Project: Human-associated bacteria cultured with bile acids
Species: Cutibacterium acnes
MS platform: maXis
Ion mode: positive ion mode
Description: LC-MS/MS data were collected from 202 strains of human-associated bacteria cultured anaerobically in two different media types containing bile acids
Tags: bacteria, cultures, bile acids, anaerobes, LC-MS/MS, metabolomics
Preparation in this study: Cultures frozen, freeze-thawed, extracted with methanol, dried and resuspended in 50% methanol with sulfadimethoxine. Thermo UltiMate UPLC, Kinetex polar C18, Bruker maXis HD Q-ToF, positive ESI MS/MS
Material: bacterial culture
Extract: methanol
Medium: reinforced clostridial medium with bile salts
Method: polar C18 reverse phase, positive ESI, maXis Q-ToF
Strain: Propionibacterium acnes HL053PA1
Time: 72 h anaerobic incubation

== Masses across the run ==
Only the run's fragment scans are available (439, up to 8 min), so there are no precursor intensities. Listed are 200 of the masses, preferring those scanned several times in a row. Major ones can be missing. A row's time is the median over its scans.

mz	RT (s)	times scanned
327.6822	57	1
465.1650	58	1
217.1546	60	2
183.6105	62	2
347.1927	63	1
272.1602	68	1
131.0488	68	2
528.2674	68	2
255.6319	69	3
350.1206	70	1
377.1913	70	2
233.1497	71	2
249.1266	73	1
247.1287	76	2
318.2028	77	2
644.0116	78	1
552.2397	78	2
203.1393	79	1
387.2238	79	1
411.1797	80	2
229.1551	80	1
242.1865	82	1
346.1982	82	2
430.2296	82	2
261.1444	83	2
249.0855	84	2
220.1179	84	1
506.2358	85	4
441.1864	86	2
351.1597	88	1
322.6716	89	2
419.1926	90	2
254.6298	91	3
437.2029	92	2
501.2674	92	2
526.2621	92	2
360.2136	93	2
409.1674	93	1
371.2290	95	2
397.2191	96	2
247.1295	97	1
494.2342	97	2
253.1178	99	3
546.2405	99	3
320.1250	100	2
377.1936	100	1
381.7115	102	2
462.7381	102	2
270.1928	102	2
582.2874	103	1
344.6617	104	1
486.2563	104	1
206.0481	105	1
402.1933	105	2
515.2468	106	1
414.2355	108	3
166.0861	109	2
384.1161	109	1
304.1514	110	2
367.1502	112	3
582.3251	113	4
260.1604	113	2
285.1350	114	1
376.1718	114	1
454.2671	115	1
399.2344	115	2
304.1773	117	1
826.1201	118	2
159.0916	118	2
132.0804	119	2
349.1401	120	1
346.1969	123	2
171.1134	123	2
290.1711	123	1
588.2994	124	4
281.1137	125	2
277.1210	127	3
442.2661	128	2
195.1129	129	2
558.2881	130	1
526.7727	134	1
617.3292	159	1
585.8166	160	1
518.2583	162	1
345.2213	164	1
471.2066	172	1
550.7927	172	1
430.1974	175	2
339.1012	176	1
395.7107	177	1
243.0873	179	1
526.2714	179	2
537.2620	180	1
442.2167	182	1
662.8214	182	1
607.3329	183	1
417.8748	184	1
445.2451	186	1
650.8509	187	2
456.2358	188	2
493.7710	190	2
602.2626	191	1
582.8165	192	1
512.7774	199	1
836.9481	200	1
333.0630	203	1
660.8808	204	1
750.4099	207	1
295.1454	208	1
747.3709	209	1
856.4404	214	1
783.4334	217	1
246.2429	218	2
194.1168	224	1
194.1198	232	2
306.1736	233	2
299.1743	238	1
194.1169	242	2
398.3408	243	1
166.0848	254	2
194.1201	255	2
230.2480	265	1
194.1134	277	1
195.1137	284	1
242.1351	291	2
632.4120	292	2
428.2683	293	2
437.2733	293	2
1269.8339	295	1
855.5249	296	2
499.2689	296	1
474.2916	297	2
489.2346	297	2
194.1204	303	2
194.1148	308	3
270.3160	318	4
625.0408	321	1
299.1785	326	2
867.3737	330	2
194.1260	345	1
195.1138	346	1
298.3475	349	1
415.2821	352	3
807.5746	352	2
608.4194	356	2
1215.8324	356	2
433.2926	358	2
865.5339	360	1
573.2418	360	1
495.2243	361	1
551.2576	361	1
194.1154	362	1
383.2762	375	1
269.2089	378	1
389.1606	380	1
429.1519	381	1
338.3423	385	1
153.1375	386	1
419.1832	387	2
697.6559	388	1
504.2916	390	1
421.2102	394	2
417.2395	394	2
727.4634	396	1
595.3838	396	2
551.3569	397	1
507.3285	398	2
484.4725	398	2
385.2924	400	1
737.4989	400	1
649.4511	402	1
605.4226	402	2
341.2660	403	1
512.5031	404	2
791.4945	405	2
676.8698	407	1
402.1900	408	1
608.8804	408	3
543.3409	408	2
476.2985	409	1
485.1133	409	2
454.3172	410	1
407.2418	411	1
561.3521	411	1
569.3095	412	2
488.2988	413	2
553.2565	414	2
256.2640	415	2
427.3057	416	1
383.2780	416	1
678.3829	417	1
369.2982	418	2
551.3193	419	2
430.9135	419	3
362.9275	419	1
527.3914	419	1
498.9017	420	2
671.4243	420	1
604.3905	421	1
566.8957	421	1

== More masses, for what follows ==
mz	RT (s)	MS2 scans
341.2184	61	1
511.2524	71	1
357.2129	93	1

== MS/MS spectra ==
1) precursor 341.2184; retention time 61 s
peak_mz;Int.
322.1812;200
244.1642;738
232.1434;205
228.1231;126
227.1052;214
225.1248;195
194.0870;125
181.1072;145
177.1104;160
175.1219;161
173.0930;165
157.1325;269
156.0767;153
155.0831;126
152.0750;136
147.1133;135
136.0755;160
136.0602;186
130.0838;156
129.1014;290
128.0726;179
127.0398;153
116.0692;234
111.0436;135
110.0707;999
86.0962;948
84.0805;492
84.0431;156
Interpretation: [M+H]+ of C16H28N4O4; a weak lead is prolylprolyllysine, NCCCCC(NC(=O)C1CCCN1C(=O)C1CCCN1)C(=O)O or something close to it. This scan alone may not settle the call. Confidence 0.69.
Chance of each structure for C16H28N4O4 [M+H]+: prolylprolyllysine, NCCCCC(NC(=O)C1CCCN1C(=O)C1CCCN1)C(=O)O (0.32); something else (0.68)
Peak assignments: 84.0805 = C5H10N+; 86.0962 = C5H12N+; 110.0707 = C5H8N3+; 111.0436 = C6H7O2+; 127.0398 = C6H7O3+; 129.1014 = C6H13N2O+; 136.0602 = C4H10NO4+; 136.0755 = C8H10NO+; 147.1133 = C6H15N2O2+ (C10H14N2O2 lost); 156.0767 = C6H10N3O2+ (C10H19NO2 lost); 157.1325 = C8H17N2O+ (C8H12N2O3 lost); 173.0930 = C7H13N2O3+ (C9H16N2O lost); 175.1219 = C11H15N2+ (C5H14N2O4 lost); 225.1248 = C14H15N3+•; 227.1052 = C13H13N3O+•; 228.1231 = C11H18NO4+ (C5H11N3 lost); 232.1434 = C13H18N3O+; 244.1642 = C11H22N3O3+ (C5H7NO lost)

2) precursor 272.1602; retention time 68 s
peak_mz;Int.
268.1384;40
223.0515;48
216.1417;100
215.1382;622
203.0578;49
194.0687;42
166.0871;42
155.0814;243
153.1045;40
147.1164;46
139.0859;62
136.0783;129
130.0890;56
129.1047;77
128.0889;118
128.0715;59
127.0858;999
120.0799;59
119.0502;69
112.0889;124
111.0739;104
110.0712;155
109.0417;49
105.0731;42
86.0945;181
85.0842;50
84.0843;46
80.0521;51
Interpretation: [M+H]+ of C12H21N3O4; a weak lead is Gly-Pro-Val, CC(C)C(NC(=O)C1CCCN1C(=O)CN)C(=O)O or something close to it. Confidence 0.63.
Peak assignments: 110.0712 = C5H8N3+ (C7H14O4 lost); 120.0799 = C8H10N+ (C4H12N2O4 lost); 127.0858 = C6H11N2O+ (C6H11NO3 lost); 128.0715 = C6H10NO2+ (C6H12N2O2 lost); 139.0859 = C7H11N2O+ (C5H11NO3 lost); 147.1164 = C11H15+ (CH7N3O4 lost); 155.0814 = C7H11N2O2+ (C5H11NO2 lost); 166.0871 = C9H12NO2+ (C3H10N2O2 lost); 215.1382 = C10H19N2O3+ (C2H3NO lost)

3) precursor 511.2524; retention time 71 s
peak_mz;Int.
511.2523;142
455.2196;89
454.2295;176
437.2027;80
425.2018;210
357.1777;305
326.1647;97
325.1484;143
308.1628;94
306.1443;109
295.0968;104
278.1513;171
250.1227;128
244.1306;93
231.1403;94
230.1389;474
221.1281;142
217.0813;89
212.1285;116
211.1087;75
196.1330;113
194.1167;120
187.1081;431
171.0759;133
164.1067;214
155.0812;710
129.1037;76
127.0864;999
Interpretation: [M+H]+ of C22H34N6O8; a weak lead is CC(NC(=O)C1CCCN1C(=O)CNC(=O)C1CC(O)CN1C(=O)C1CCCN1C(=O)CN)C(=O)O or something close to it. Confidence 0.68. Likely class: Polypeptides.
Peak assignments: 127.0864 = C6H11N2O+; 155.0812 = C7H11N2O2+; 164.1067 = C10H14NO+; 171.0759 = C7H11N2O3+; 187.1081 = C8H15N2O3+; 194.1167 = C11H16NO2+; 196.1330 = C11H18NO2+; 211.1087 = C10H15N2O3+; 212.1285 = C11H18NO3+; 217.0813 = C8H13N2O5+; 221.1281 = C12H17N2O2+; 250.1227 = C17H16NO+; 306.1443 = C15H20N3O4+; 357.1777 = C15H25N4O6+ (C7H10N2O2 lost); 425.2018 = C19H29N4O7+ (C3H6N2O lost); 437.2027 = C20H29N4O7+ (C2H6N2O lost); 454.2295 = C20H32N5O7+ (C2H3NO lost); 511.2523 = C22H35N6O8+ precursor

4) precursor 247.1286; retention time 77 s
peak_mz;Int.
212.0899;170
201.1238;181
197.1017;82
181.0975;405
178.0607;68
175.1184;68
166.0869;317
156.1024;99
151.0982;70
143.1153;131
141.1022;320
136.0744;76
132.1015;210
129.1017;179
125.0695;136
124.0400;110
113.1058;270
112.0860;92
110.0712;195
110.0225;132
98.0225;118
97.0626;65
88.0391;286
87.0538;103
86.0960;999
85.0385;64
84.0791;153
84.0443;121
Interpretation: [M+H]+ of C10H18N2O5; probably aspartylleucine, CC(C)CC(NC(=O)C(N)CC(=O)O)C(=O)O or a near isomer. Confidence 0.78. Likely class: Carboxylic acids and derivatives.
Chance of each structure for C10H18N2O5 [M+H]+: aspartylleucine, CC(C)CC(NC(=O)C(N)CC(=O)O)C(=O)O (0.36); Asp-Ile, CCC(C)C(NC(=O)C(N)CC(=O)O)C(=O)O (0.04); something else (0.60)
Peak assignments: 84.0443 = C4H6NO+ (C6H13NO4 lost); 86.0960 = C5H12N+ (C5H7NO5 lost); 88.0391 = C3H6NO2+ (C7H13NO3 lost); 124.0400 = C6H6NO2+; 129.1017 = C6H13N2O+ (C4H6O4 lost); 132.1015 = C6H14NO2+ (C4H5NO3 lost); 141.1022 = C7H13N2O+ (C3H6O4 lost); 156.1024 = C8H14NO2+ (C2H5NO3 lost); 166.0869 = C9H12NO2+; 181.0975 = C9H13N2O2+; 201.1238 = C9H17N2O3+ (CH2O2 lost)

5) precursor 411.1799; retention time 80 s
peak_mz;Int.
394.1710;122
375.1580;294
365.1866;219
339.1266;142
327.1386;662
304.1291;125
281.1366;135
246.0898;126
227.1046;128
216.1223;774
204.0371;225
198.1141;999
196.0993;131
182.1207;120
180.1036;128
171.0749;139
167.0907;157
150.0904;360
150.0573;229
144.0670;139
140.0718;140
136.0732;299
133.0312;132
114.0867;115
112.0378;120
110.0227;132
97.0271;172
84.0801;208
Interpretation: C16H31N2O8S+; most likely C16H30N2O8S as [M+H]+. No structure assigned. This scan alone may not settle the call. Confidence 0.81.
Chance of each structure for C16H30N2O8S [M+H]+: CSCCC(NC(=O)C(NCC(=O)C(O)C(O)C(O)CO)C(C)C)C(=O)O (in silico) (0.08); CSCCC(NC(=O)C(NCC1(O)OCC(O)C(O)C1O)C(C)C)C(=O)O (in silico) (0.03); something else (0.89)
Peak assignments: 84.0801 = C5H10N+; 110.0227 = C5H4NO2+; 133.0312 = C5H9O2S+; 150.0573 = C5H12NO2S+; 150.0904 = C9H12NO+; 167.0907 = C6H15O5+; 198.1141 = C13H14N2+•; 204.0371 = C6H8N2O6+•; 216.1223 = C10H18NO4+ (C6H13NO4S lost); 227.1046 = C7H19N2O4S+ (C9H12O4 lost); 246.0898 = C14H14O4+•; 281.1366 = C15H21O5+; 327.1386 = C15H23N2O4S+; 375.1580 = C16H27N2O6S+ (2 H2O lost)

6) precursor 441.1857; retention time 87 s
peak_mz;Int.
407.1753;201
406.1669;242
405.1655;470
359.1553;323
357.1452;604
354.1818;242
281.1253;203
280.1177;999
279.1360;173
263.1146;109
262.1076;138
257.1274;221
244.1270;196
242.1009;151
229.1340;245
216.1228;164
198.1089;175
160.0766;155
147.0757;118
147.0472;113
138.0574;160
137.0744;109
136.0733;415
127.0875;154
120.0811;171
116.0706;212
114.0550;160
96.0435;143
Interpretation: C20H29N2O9+; most likely C20H28N2O9 as [M+H]+. No structure assigned. Confidence 0.89. Likely class: Carboxylic acids and derivatives.
Chance of each structure for C20H28N2O9 [M+H]+: O=C(CNC(Cc1ccc(O)cc1)C(=O)N1CCCC1C(=O)O)C(O)C(O)C(O)CO (in silico) (0.07); O=C(O)C1CCCN1C(=O)C(Cc1ccc(O)cc1)NCC1(O)OC(CO)C(O)C1O (in silico) (0.06); something else (0.87)
Peak assignments: 96.0435 = C5H6NO+; 114.0550 = C5H8NO2+; 116.0706 = C5H10NO2+; 120.0811 = C8H10N+; 127.0875 = C6H11N2O+; 147.0757 = C5H11N2O3+; 160.0766 = C10H10NO+; 216.1228 = C10H18NO4+; 229.1340 = C14H17N2O+; 242.1009 = C11H16NO5+ (C9H13NO4 lost); 257.1274 = C15H17N2O2+ (C5H12O7 lost); 262.1076 = C14H16NO4+ (C6H13NO5 lost); 263.1146 = C14H17NO4+•; 280.1177 = C14H18NO5+ (C6H11NO4 lost); 281.1253 = C14H19NO5+•; 357.1452 = C19H21N2O5+; 359.1553 = C16H25NO8+•; 405.1655 = C20H25N2O7+ (2 H2O lost)

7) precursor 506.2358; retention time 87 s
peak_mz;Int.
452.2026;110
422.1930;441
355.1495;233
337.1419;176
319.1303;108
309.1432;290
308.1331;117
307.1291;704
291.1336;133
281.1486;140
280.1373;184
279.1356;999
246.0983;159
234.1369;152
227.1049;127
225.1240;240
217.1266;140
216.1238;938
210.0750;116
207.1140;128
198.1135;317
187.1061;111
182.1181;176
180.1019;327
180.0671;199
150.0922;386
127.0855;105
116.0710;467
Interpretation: C21H36N3O11+; most likely C21H35N3O11 as [M+H]+. No structure assigned. Confidence 0.75.
Chance of each structure for C21H35N3O11 [M+H]+: CC(C)C(NCC(=O)C(O)C(O)C(O)CO)C(=O)NC(CCC(=O)O)C(=O)N1CCCC1C(=O)O (in silico) (0.13); something else (0.87)
Peak assignments: 116.0710 = C5H10NO2+; 150.0922 = C9H12NO+; 180.0671 = C12H8N2+•; 180.1019 = C10H14NO2+; 182.1181 = C10H16NO2+; 198.1135 = C10H16NO3+; 207.1140 = C11H15N2O2+; 210.0750 = C10H12NO4+; 216.1238 = C10H18NO4+; 225.1240 = C11H17N2O3+; 227.1049 = C13H13N3O+•; 234.1369 = C13H18N2O2+•; 246.0983 = C10H16NO6+; 279.1356 = C14H19N2O4+; 281.1486 = C14H21N2O4+; 309.1432 = C15H21N2O5+ (C6H15NO6 lost); 355.1495 = C16H23N2O7+ (C5H13NO4 lost); 422.1930 = C20H28N3O7+; 452.2026 = C21H30N3O8+ (3 H2O lost)

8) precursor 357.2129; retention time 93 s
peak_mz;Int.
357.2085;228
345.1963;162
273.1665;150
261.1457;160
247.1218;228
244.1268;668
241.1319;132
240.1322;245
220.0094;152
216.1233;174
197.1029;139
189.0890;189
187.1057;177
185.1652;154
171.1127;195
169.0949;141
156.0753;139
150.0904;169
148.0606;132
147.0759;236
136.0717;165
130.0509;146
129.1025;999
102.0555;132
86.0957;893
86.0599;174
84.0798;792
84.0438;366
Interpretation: [M+H]+ of C16H28N4O5; a weak lead is Ile-Pro-Gln, CCC(C)C(N)C(=O)N1CCCC1C(=O)NC(CCC(N)=O)C(=O)O or something close to it. This scan alone may not settle the call. Confidence 0.52.
Chance of each structure for C16H28N4O5 [M+H]+: Ile-Pro-Gln, CCC(C)C(N)C(=O)N1CCCC1C(=O)NC(CCC(N)=O)C(=O)O (0.31); Leu-Pro-Gln, CC(C)CC(N)C(=O)N1CCCC1C(=O)NC(CCC(N)=O)C(=O)O (0.16); something else (0.53)
Peak assignments: 84.0438 = C4H6NO+; 84.0798 = C5H10N+; 86.0599 = C4H8NO+; 86.0957 = C5H12N+; 102.0555 = C4H8NO2+; 129.1025 = C6H13N2O+; 136.0717 = C3H10N3O3+; 147.0759 = C5H11N2O3+; 148.0606 = C5H10NO4+; 150.0904 = C9H12NO+; 171.1127 = C8H15N2O2+ (C8H14N2O3 lost); 185.1652 = C10H21N2O+ (C6H8N2O4 lost); 189.0890 = C10H11N3O+•; 197.1029 = C8H13N4O2+ (C8H16O3 lost); 216.1233 = C10H18NO4+ (C6H11N3O lost); 241.1319 = C12H19NO4+•; 261.1457 = C11H21N2O5+ (C5H8N2 lost)

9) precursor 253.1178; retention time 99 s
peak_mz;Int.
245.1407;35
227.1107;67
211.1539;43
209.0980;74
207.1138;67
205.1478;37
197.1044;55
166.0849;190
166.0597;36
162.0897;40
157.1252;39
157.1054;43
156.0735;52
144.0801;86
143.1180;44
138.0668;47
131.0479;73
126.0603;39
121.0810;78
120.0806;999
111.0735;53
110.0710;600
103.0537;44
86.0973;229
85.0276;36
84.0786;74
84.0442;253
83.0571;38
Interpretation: [M+H]+ of C12H16N2O4; probably Ser-phe, NC(CO)C(=O)NC(Cc1ccccc1)C(=O)O or a near isomer. Confidence 0.71. Likely class: Carboxylic acids and derivatives.
Chance of each structure for C12H16N2O4 [M+H]+: Ser-phe, NC(CO)C(=O)NC(Cc1ccccc1)C(=O)O (0.28); H-Phe-Ser-OH, NC(Cc1ccccc1)C(=O)NC(CO)C(=O)O (0.05); something else (0.67)
Peak assignments: 84.0442 = C4H6NO+ (C8H11NO3 lost); 86.0973 = C5H12N+ (C7H5NO4 lost); 103.0537 = C8H7+ (C4H10N2O4 lost); 120.0806 = C8H10N+ (C4H7NO4 lost); 144.0801 = C10H10N+ (C2H7NO4 lost); 207.1138 = C11H15N2O2+ (CH2O2 lost)

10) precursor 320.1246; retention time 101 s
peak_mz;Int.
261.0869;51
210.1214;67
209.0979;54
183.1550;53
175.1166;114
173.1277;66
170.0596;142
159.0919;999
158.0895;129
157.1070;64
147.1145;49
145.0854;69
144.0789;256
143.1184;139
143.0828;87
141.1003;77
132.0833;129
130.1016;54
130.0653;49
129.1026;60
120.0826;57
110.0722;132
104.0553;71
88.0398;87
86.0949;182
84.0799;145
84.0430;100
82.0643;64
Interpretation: [M+H]+ of C15H17N3O5; probably Tryptophyl-Aspartate, NC(Cc1c[nH]c2ccccc12)C(=O)NC(CC(=O)O)C(=O)O or a near isomer. Confidence 0.71. Likely class: Carboxylic acids and derivatives.
Peak assignments: 82.0643 = C5H8N+; 84.0799 = C5H10N+; 88.0398 = C3H6NO2+; 129.1026 = C6H13N2O+ (C9H5NO4 lost); 130.0653 = C9H8N+ (C6H10N2O5 lost); 145.0854 = C7H13O3+ (C8H5N3O2 lost); 159.0919 = C10H11N2+ (C5H7NO5 lost); 170.0596 = C11H8NO+ (C4H10N2O4 lost); 261.0869 = C13H13N2O4+ (C2H5NO lost)

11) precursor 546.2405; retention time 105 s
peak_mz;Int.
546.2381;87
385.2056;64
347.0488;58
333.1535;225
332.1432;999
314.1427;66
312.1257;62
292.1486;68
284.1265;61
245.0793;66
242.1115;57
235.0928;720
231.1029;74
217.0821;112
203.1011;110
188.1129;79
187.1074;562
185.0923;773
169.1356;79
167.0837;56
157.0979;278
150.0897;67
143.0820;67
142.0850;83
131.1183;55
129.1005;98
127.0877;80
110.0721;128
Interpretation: C22H36N5O11+; most likely C22H35N5O11 as [M+H]+. No structure assigned. Confidence 0.94. Likely class: Polypeptides.
Chance of each structure for C22H35N5O11 [M+H]+: CC(C)C(NC(=O)C(N)CC(=O)O)C(=O)N1CCCC1C(=O)NC(CO)C(=O)NC(CCC(=O)O)C(=O)O (in silico) (0.22); something else (0.78)
Peak assignments: 110.0721 = C5H8N3+; 131.1183 = C6H15N2O+; 143.0820 = C6H11N2O2+; 157.0979 = C7H13N2O2+; 185.0923 = C8H13N2O3+; 187.1074 = C8H15N2O3+; 217.0821 = C8H13N2O5+; 231.1029 = C14H15O3+; 235.0928 = C8H15N2O6+; 292.1486 = C11H22N3O6+; 333.1535 = C15H25O8+; 385.2056 = C16H33O10+ (C6H3N5O lost); 546.2381 = C22H36N5O11+ precursor

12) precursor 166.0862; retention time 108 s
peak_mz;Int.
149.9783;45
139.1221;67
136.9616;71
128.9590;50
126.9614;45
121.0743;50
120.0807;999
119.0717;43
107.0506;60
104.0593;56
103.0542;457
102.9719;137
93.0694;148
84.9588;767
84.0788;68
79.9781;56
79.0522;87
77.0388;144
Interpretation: C9H12NO2+; most likely C9H11NO2 as [M+H]+. No structure assigned. This scan alone may not settle the call. Confidence 0.84.
Chance of each structure for C9H11NO2 [M+H]+: Phenylalanine, NC(Cc1ccccc1)C(=O)O (0.32); something else (0.68)
Peak assignments: 77.0388 = C6H5+ (C3H7NO2 lost); 93.0694 = C7H9+ (C2H3NO2 lost); 103.0542 = C8H7+ (CH5NO2 lost); 120.0807 = C8H10N+ (CH2O2 lost)

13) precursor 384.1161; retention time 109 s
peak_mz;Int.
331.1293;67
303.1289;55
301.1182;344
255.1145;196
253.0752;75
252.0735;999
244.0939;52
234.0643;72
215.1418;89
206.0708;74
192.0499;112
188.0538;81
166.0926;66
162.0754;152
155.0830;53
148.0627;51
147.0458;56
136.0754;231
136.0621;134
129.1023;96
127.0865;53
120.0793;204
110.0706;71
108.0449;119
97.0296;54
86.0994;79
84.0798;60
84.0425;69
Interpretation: [M+H]+ of C14H17N5O8, probably S-N6-succinyladenosine, O=C(O)CC(Nc1ncnc2c1ncn2C1OC(CO)C(O)C1O)C(=O)O. Confidence 0.74.
Chance of each structure for C14H17N5O8 [M+H]+: S-N6-succinyladenosine, O=C(O)CC(Nc1ncnc2c1ncn2C1OC(CO)C(O)C1O)C(=O)O (0.74); something else (0.26)
Peak assignments: 84.0798 = C5H10N+; 108.0449 = C6H6NO+; 110.0706 = C5H8N3+; 127.0865 = C6H11N2O+; 129.1023 = C6H13N2O+; 136.0621 = C5H6N5+ protonated adenine; 136.0754 = C8H10NO+; 162.0754 = C6H12NO4+; 192.0499 = C6H10NO6+ (C8H8N4O2 lost); 206.0708 = C13H8N3+; 252.0735 = C9H10N5O4+ (*n1cnc2c(NC(CC(=O)O)C(=O)O)ncnc21)

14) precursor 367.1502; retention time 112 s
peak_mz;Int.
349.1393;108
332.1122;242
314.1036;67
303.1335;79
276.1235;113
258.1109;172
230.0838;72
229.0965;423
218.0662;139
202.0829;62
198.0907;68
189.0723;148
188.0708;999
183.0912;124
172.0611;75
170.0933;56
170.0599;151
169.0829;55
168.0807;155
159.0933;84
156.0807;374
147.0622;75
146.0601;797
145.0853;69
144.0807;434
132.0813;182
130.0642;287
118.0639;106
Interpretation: [M+H]+ of C17H22N2O7. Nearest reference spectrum 1-beta-D-Glucopyranosyl-L-tryptophan, NC(Cc1cn(C2OC(CO)C(O)C(O)C2O)c2ccccc12)C(=O)O; the fit is partial, so an isomer is as likely. (Nucleoside and nucleotide analogues).
Peak assignments: 130.0642 = C9H8N+; 132.0813 = C9H10N+; 144.0807 = C10H10N+; 146.0601 = C9H8NO+; 156.0807 = C11H10N+; 168.0807 = C12H10N+ (C5H13NO7 lost); 170.0599 = C11H8NO+ (C6H15NO6 lost); 172.0611 = C7H10NO4+ (C10H13NO3 lost); 183.0912 = C12H11N2+ (C5H12O7 lost); 188.0708 = C11H10NO2+ (C6H13NO5 lost); 198.0907 = C13H12NO+ (C4H11NO6 lost); 218.0662 = C8H12NO6+ (C9H11NO lost); 229.0965 = C13H13N2O2+ (C4H10O5 lost); 258.1109 = C15H16NO3+ (C2H7NO4 lost); 276.1235 = C15H18NO4+ (C2H5NO3 lost); 303.1335 = C16H19N2O4+ (CH2O2 + H2O lost); 314.1036 = C17H16NO5+ (2 H2O + NH3 lost); 332.1122 = C17H18NO6+ (H2O + NH3 lost)

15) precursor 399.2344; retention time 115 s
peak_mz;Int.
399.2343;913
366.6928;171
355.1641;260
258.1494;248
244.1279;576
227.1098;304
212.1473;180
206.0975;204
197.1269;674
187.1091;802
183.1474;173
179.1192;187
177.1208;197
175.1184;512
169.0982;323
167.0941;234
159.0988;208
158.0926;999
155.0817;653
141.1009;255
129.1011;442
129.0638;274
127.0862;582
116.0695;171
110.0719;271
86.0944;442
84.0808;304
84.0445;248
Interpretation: [M+H]+ of C17H30N6O5; a weak lead is Pyroglutamylisoleucylarginine, CCC(C)C(NC(=O)C1CCC(=O)N1)C(=O)NC(CCCN=C(N)N)C(=O)O or something close to it. This scan alone may not settle the call. Confidence 0.54.
Chance of each structure for C17H30N6O5 [M+H]+: Pyroglutamylisoleucylarginine, CCC(C)C(NC(=O)C1CCC(=O)N1)C(=O)NC(CCCN=C(N)N)C(=O)O (0.12); CC(C)CC(NC(=O)C1CCC(=O)N1)C(=O)NC(CCCN=C(N)N)C(=O)O (0.08); something else (0.80)
Peak assignments: 84.0445 = C4H6NO+; 84.0808 = C5H10N+; 110.0719 = C5H8N3+; 127.0862 = C6H11N2O+; 155.0817 = C7H11N2O2+; 158.0926 = C6H12N3O2+; 167.0941 = C9H13NO2+•; 175.1184 = C6H15N4O2+; 197.1269 = C8H15N5O+•; 399.2343 = C17H31N6O5+ precursor

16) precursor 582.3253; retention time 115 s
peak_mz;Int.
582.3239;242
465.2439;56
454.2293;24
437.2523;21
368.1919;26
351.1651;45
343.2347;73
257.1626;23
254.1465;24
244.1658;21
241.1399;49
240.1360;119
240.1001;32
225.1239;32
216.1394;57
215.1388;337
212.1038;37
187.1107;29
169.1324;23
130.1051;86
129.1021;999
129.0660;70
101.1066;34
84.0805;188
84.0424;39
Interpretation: C26H44N7O8+; most likely C26H43N7O8 as [M+H]+. No structure assigned. Confidence 0.97. Likely class: Polypeptides.
Peak assignments: 84.0805 = C5H10N+; 129.0660 = C5H9N2O2+; 129.1021 = C6H13N2O+; 215.1388 = C10H19N2O3+; 343.2347 = C16H31N4O4+; 351.1651 = C16H23N4O5+; 465.2439 = C21H33N6O6+ (C5H11NO2 lost); 582.3239 = C26H44N7O8+ precursor

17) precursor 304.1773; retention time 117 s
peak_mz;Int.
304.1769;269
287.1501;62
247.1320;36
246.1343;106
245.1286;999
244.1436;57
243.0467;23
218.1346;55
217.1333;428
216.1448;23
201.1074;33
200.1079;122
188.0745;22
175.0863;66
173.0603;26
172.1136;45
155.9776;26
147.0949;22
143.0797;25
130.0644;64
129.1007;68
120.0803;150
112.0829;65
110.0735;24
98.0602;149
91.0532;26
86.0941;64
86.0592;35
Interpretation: [M+H]+ of C15H21N5O2; probably N=C(N)NCCCC1NC(=O)C(Cc2ccccc2)NC1=O or a near isomer. Confidence 0.74. Likely class: Carboxylic acids and derivatives.
Peak assignments: 98.0602 = C5H8NO+; 120.0803 = C8H10N+ (C7H12N4O2 lost); 130.0644 = C9H8N+ (C6H14N4O2 lost); 175.0863 = C10H11N2O+ (C5H11N3O lost); 200.1079 = C13H14NO+ (C2H8N4O lost); 217.1333 = C13H17N2O+ (C2H5N3O lost); 244.1436 = C14H18N3O+ (CH4N2O lost); 245.1286 = C14H17N2O2+ (CH5N3 lost); 287.1501 = C15H19N4O2+ (NH3 lost); 304.1769 = C15H22N5O2+ precursor

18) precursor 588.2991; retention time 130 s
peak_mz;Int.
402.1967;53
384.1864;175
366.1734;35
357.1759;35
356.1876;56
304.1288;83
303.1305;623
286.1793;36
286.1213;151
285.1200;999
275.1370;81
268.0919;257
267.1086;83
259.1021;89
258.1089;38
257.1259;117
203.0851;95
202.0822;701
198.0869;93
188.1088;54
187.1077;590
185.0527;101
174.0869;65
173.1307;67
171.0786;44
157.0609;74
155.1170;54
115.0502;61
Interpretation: C24H42N7O10+; most likely C24H41N7O10 as [M+H]+. No structure assigned. Confidence 0.96. Likely class: Carboxylic acids and derivatives.
Peak assignments: 115.0502 = C4H7N2O2+; 155.1170 = C8H15N2O+; 157.0609 = C6H9N2O3+; 174.0869 = C6H12N3O3+; 187.1077 = C8H15N2O3+; 198.0869 = C8H12N3O3+; 202.0822 = C7H12N3O4+; 268.0919 = C11H14N3O5+; 285.1200 = C11H17N4O5+; 303.1305 = C11H19N4O6+; 402.1967 = C16H28N5O7+ (C8H14N2O3 lost)

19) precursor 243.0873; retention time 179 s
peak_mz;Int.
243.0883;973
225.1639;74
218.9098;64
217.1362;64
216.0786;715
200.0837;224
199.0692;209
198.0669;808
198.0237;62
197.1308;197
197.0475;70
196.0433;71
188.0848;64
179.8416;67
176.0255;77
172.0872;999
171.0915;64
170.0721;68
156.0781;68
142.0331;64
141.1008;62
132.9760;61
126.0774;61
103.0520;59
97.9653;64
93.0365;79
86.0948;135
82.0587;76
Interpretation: [M+H]+ of C12H10N4O2; best candidate, uncertain: lumichrome, Cc1cc2nc3[nH]c(=O)[nH]c(=O)c3nc2cc1C. Confidence 0.58. Likely class: Pteridines and derivatives.
Chance of each structure for C12H10N4O2 [M+H]+: lumichrome, Cc1cc2nc3[nH]c(=O)[nH]c(=O)c3nc2cc1C (0.58); something else (0.42)
Peak assignments: 170.0721 = C10H8N3+ (C2H3NO2 lost); 171.0915 = C11H11N2+ (CN2O2 lost); 172.0872 = C10H10N3+ (C2HNO2 lost); 198.0669 = C11H8N3O+ (CH3NO lost); 243.0883 = C12H11N4O2+ precursor

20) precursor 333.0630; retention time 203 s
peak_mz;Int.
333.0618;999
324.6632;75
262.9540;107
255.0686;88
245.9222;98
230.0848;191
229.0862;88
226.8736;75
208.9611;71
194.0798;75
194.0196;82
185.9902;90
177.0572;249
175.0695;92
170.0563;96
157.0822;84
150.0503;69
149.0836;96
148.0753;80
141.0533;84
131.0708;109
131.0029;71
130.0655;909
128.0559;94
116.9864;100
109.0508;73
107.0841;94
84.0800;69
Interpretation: [M+Na]+ of C12H14N4O4S; probably Sulfadimethoxine, COc1cc(NS(=O)(=O)c2ccc(N)cc2)nc(OC)n1 or a near isomer. This ion alone may not settle the call. Confidence 0.74.
Peak assignments: 84.0800 = C5H10N+; 109.0508 = C4H5N4+; 130.0655 = C9H8N+; 148.0753 = C9H10NO+ (C3H4N3NaO3S lost); 149.0836 = C9H11NO+•; 150.0503 = C3H8N3O4+ (C9H6NNaS lost); 170.0563 = C6H8N3O3+ (C6H6NNaOS lost); 255.0686 = C11H12N4NaS+ (CH2O4 lost); 333.0618 = C12H14N4NaO4S+ precursor

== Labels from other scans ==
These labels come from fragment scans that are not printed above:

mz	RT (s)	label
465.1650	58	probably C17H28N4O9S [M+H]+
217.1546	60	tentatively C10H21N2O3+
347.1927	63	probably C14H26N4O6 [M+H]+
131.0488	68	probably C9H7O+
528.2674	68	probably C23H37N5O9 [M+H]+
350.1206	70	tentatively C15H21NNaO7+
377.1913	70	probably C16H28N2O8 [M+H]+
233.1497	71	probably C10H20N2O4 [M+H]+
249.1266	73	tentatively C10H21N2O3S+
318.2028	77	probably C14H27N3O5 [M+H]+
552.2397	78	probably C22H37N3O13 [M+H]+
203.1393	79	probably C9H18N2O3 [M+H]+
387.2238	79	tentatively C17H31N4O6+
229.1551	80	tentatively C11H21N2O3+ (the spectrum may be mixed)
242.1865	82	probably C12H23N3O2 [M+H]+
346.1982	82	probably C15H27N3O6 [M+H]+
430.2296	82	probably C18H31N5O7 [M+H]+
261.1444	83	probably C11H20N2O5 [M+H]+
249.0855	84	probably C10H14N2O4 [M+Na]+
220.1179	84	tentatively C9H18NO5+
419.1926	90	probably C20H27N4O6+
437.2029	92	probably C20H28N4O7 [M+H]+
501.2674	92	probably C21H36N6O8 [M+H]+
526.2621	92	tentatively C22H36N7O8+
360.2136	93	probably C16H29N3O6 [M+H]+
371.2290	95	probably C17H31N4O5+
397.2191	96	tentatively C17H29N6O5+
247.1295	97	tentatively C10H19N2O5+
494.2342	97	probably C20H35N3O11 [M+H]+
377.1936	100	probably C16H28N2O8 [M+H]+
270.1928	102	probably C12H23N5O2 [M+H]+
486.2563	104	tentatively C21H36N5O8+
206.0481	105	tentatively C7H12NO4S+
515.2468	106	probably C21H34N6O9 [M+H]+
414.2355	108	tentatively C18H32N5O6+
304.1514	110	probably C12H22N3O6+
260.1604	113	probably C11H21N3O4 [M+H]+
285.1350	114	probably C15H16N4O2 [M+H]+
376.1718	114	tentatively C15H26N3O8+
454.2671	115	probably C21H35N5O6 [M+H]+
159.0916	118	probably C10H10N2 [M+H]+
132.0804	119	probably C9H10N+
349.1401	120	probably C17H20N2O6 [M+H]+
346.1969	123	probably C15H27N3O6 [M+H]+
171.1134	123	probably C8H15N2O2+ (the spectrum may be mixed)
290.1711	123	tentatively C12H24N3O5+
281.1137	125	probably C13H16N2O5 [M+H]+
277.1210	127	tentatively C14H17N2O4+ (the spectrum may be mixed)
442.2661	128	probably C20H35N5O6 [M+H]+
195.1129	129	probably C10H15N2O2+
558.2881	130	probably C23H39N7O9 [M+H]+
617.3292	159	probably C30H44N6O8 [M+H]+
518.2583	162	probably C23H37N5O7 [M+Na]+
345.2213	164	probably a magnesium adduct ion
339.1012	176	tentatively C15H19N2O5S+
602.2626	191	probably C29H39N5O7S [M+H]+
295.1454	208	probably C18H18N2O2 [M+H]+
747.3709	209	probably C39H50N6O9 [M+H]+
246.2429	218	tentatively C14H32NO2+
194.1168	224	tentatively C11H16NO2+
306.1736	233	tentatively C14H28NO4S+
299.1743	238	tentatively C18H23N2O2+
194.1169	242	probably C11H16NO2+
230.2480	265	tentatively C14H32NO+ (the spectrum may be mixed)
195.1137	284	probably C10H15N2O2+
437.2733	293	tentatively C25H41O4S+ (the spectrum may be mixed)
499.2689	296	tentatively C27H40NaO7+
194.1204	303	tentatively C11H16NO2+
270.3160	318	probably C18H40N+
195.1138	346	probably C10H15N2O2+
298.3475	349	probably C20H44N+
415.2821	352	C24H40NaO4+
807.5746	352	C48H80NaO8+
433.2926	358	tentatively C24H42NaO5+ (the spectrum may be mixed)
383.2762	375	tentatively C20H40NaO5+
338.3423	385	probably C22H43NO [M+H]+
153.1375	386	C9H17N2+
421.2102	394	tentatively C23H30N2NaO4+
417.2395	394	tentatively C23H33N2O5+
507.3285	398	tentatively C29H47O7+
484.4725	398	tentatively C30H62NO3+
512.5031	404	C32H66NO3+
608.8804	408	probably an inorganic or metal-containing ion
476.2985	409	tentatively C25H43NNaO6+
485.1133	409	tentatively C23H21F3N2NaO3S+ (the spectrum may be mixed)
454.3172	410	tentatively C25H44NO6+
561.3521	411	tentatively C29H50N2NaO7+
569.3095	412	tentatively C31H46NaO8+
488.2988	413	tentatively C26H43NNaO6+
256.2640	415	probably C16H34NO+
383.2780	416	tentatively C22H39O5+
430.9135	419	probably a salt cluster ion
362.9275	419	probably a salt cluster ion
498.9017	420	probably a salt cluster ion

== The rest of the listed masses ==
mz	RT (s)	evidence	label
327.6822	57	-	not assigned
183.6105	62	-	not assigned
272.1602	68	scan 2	tentatively Gly-Pro-Val or an isomer, C12H21N3O4 [M+H]+
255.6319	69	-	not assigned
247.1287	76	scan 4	likely aspartylleucine or an isomer, C10H18N2O5 [M+H]+
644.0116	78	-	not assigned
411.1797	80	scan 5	probably C16H30N2O8S [M+H]+
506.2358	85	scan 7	probably C21H35N3O11 [M+H]+
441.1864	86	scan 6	probably C20H28N2O9 [M+H]+
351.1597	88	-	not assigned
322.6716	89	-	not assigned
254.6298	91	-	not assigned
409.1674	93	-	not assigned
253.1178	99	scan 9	likely Ser-phe or an isomer, C12H16N2O4 [M+H]+
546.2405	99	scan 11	probably C22H35N5O11 [M+H]+
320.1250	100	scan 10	likely Tryptophyl-Aspartate or an isomer, C15H17N3O5 [M+H]+
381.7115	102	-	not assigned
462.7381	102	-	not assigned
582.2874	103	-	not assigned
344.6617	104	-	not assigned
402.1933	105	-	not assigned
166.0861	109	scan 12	probably C9H11NO2 [M+H]+
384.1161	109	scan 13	likely S-N6-succinyladenosine, C14H17N5O8 [M+H]+
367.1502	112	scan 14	tentatively 1-beta-D-Glucopyranosyl-L-tryptophan or an isomer, C17H22N2O7 [M+H]+
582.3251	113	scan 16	probably C26H43N7O8 [M+H]+
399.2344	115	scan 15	tentatively Pyroglutamylisoleucylarginine or an isomer, C17H30N6O5 [M+H]+
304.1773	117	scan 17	likely N=C(N)NCCCC1NC(=O)C(Cc2ccccc2)NC1=O or an isomer, C15H21N5O2 [M+H]+
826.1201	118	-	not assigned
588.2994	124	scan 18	probably C24H41N7O10 [M+H]+
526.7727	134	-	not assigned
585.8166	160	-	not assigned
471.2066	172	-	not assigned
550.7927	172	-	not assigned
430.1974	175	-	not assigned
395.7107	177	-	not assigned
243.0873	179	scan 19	tentatively lumichrome, C12H10N4O2 [M+H]+
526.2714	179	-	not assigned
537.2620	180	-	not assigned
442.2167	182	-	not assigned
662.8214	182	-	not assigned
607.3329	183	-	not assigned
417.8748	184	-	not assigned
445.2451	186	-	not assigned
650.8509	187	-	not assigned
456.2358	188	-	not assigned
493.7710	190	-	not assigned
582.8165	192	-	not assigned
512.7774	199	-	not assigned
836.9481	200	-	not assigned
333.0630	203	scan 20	likely Sulfadimethoxine or an isomer, C12H14N4O4S [M+Na]+, often an added standard
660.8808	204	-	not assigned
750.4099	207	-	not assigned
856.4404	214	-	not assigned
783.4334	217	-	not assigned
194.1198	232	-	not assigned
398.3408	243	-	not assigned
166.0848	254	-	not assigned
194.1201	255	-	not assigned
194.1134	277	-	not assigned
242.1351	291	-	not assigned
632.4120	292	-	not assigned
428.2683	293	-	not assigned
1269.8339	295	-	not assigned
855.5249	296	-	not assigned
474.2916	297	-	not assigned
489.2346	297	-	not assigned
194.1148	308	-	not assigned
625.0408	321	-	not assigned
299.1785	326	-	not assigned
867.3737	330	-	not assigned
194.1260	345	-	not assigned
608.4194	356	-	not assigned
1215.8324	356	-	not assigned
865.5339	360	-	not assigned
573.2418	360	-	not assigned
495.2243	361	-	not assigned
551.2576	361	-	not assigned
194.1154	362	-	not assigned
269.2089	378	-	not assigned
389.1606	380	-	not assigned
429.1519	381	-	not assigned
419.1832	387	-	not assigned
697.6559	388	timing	probably [2M+Na]+ of the molecule that gives 338.3423 (C22H43NO)
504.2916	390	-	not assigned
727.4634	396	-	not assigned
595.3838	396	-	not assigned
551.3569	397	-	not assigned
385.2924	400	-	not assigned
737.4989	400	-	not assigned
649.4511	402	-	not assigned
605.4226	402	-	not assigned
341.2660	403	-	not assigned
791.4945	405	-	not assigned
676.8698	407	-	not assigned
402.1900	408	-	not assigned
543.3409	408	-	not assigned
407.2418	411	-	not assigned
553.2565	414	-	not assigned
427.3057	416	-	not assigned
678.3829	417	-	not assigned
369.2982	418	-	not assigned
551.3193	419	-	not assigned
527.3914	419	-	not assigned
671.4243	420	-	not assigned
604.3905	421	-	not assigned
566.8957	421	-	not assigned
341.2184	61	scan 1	tentatively prolylprolyllysine or an isomer, C16H28N4O4 [M+H]+
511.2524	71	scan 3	tentatively CC(NC(=O)C1CCCN1C(=O)CNC(=O)C1CC(O)CN1C(=O)C1CCCN1C(=O)CN)C(=O)O or an isomer, C22H34N6O8 [M+H]+
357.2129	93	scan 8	tentatively Ile-Pro-Gln or an isomer, C16H28N4O5 [M+H]+

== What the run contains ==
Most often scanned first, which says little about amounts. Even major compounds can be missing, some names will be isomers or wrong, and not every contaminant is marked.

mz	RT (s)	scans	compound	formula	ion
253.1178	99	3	likely Ser-phe or an isomer	C12H16N2O4	[M+H]+
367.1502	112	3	tentatively 1-beta-D-Glucopyranosyl-L-tryptophan or an isomer	C17H22N2O7	[M+H]+
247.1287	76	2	likely aspartylleucine or an isomer	C10H18N2O5	[M+H]+
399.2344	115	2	tentatively Pyroglutamylisoleucylarginine or an isomer	C17H30N6O5	[M+H]+
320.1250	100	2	likely Tryptophyl-Aspartate or an isomer	C15H17N3O5	[M+H]+
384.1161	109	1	likely S-N6-succinyladenosine	C14H17N5O8	[M+H]+
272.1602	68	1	tentatively Gly-Pro-Val or an isomer	C12H21N3O4	[M+H]+
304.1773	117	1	likely N=C(N)NCCCC1NC(=O)C(Cc2ccccc2)NC1=O or an isomer	C15H21N5O2	[M+H]+
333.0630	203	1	likely Sulfadimethoxine or an isomer, often an added standard	C12H14N4O4S	[M+Na]+
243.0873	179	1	tentatively lumichrome	C12H10N4O2	[M+H]+
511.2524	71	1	tentatively CC(NC(=O)C1CCCN1C(=O)CNC(=O)C1CC(O)CN1C(=O)C1CCCN1C(=O)CN)C(=O)O or an isomer	C22H34N6O8	[M+H]+
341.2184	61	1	tentatively prolylprolyllysine or an isomer	C16H28N4O4	[M+H]+
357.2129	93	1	tentatively Ile-Pro-Gln or an isomer	C16H28N4O5	[M+H]+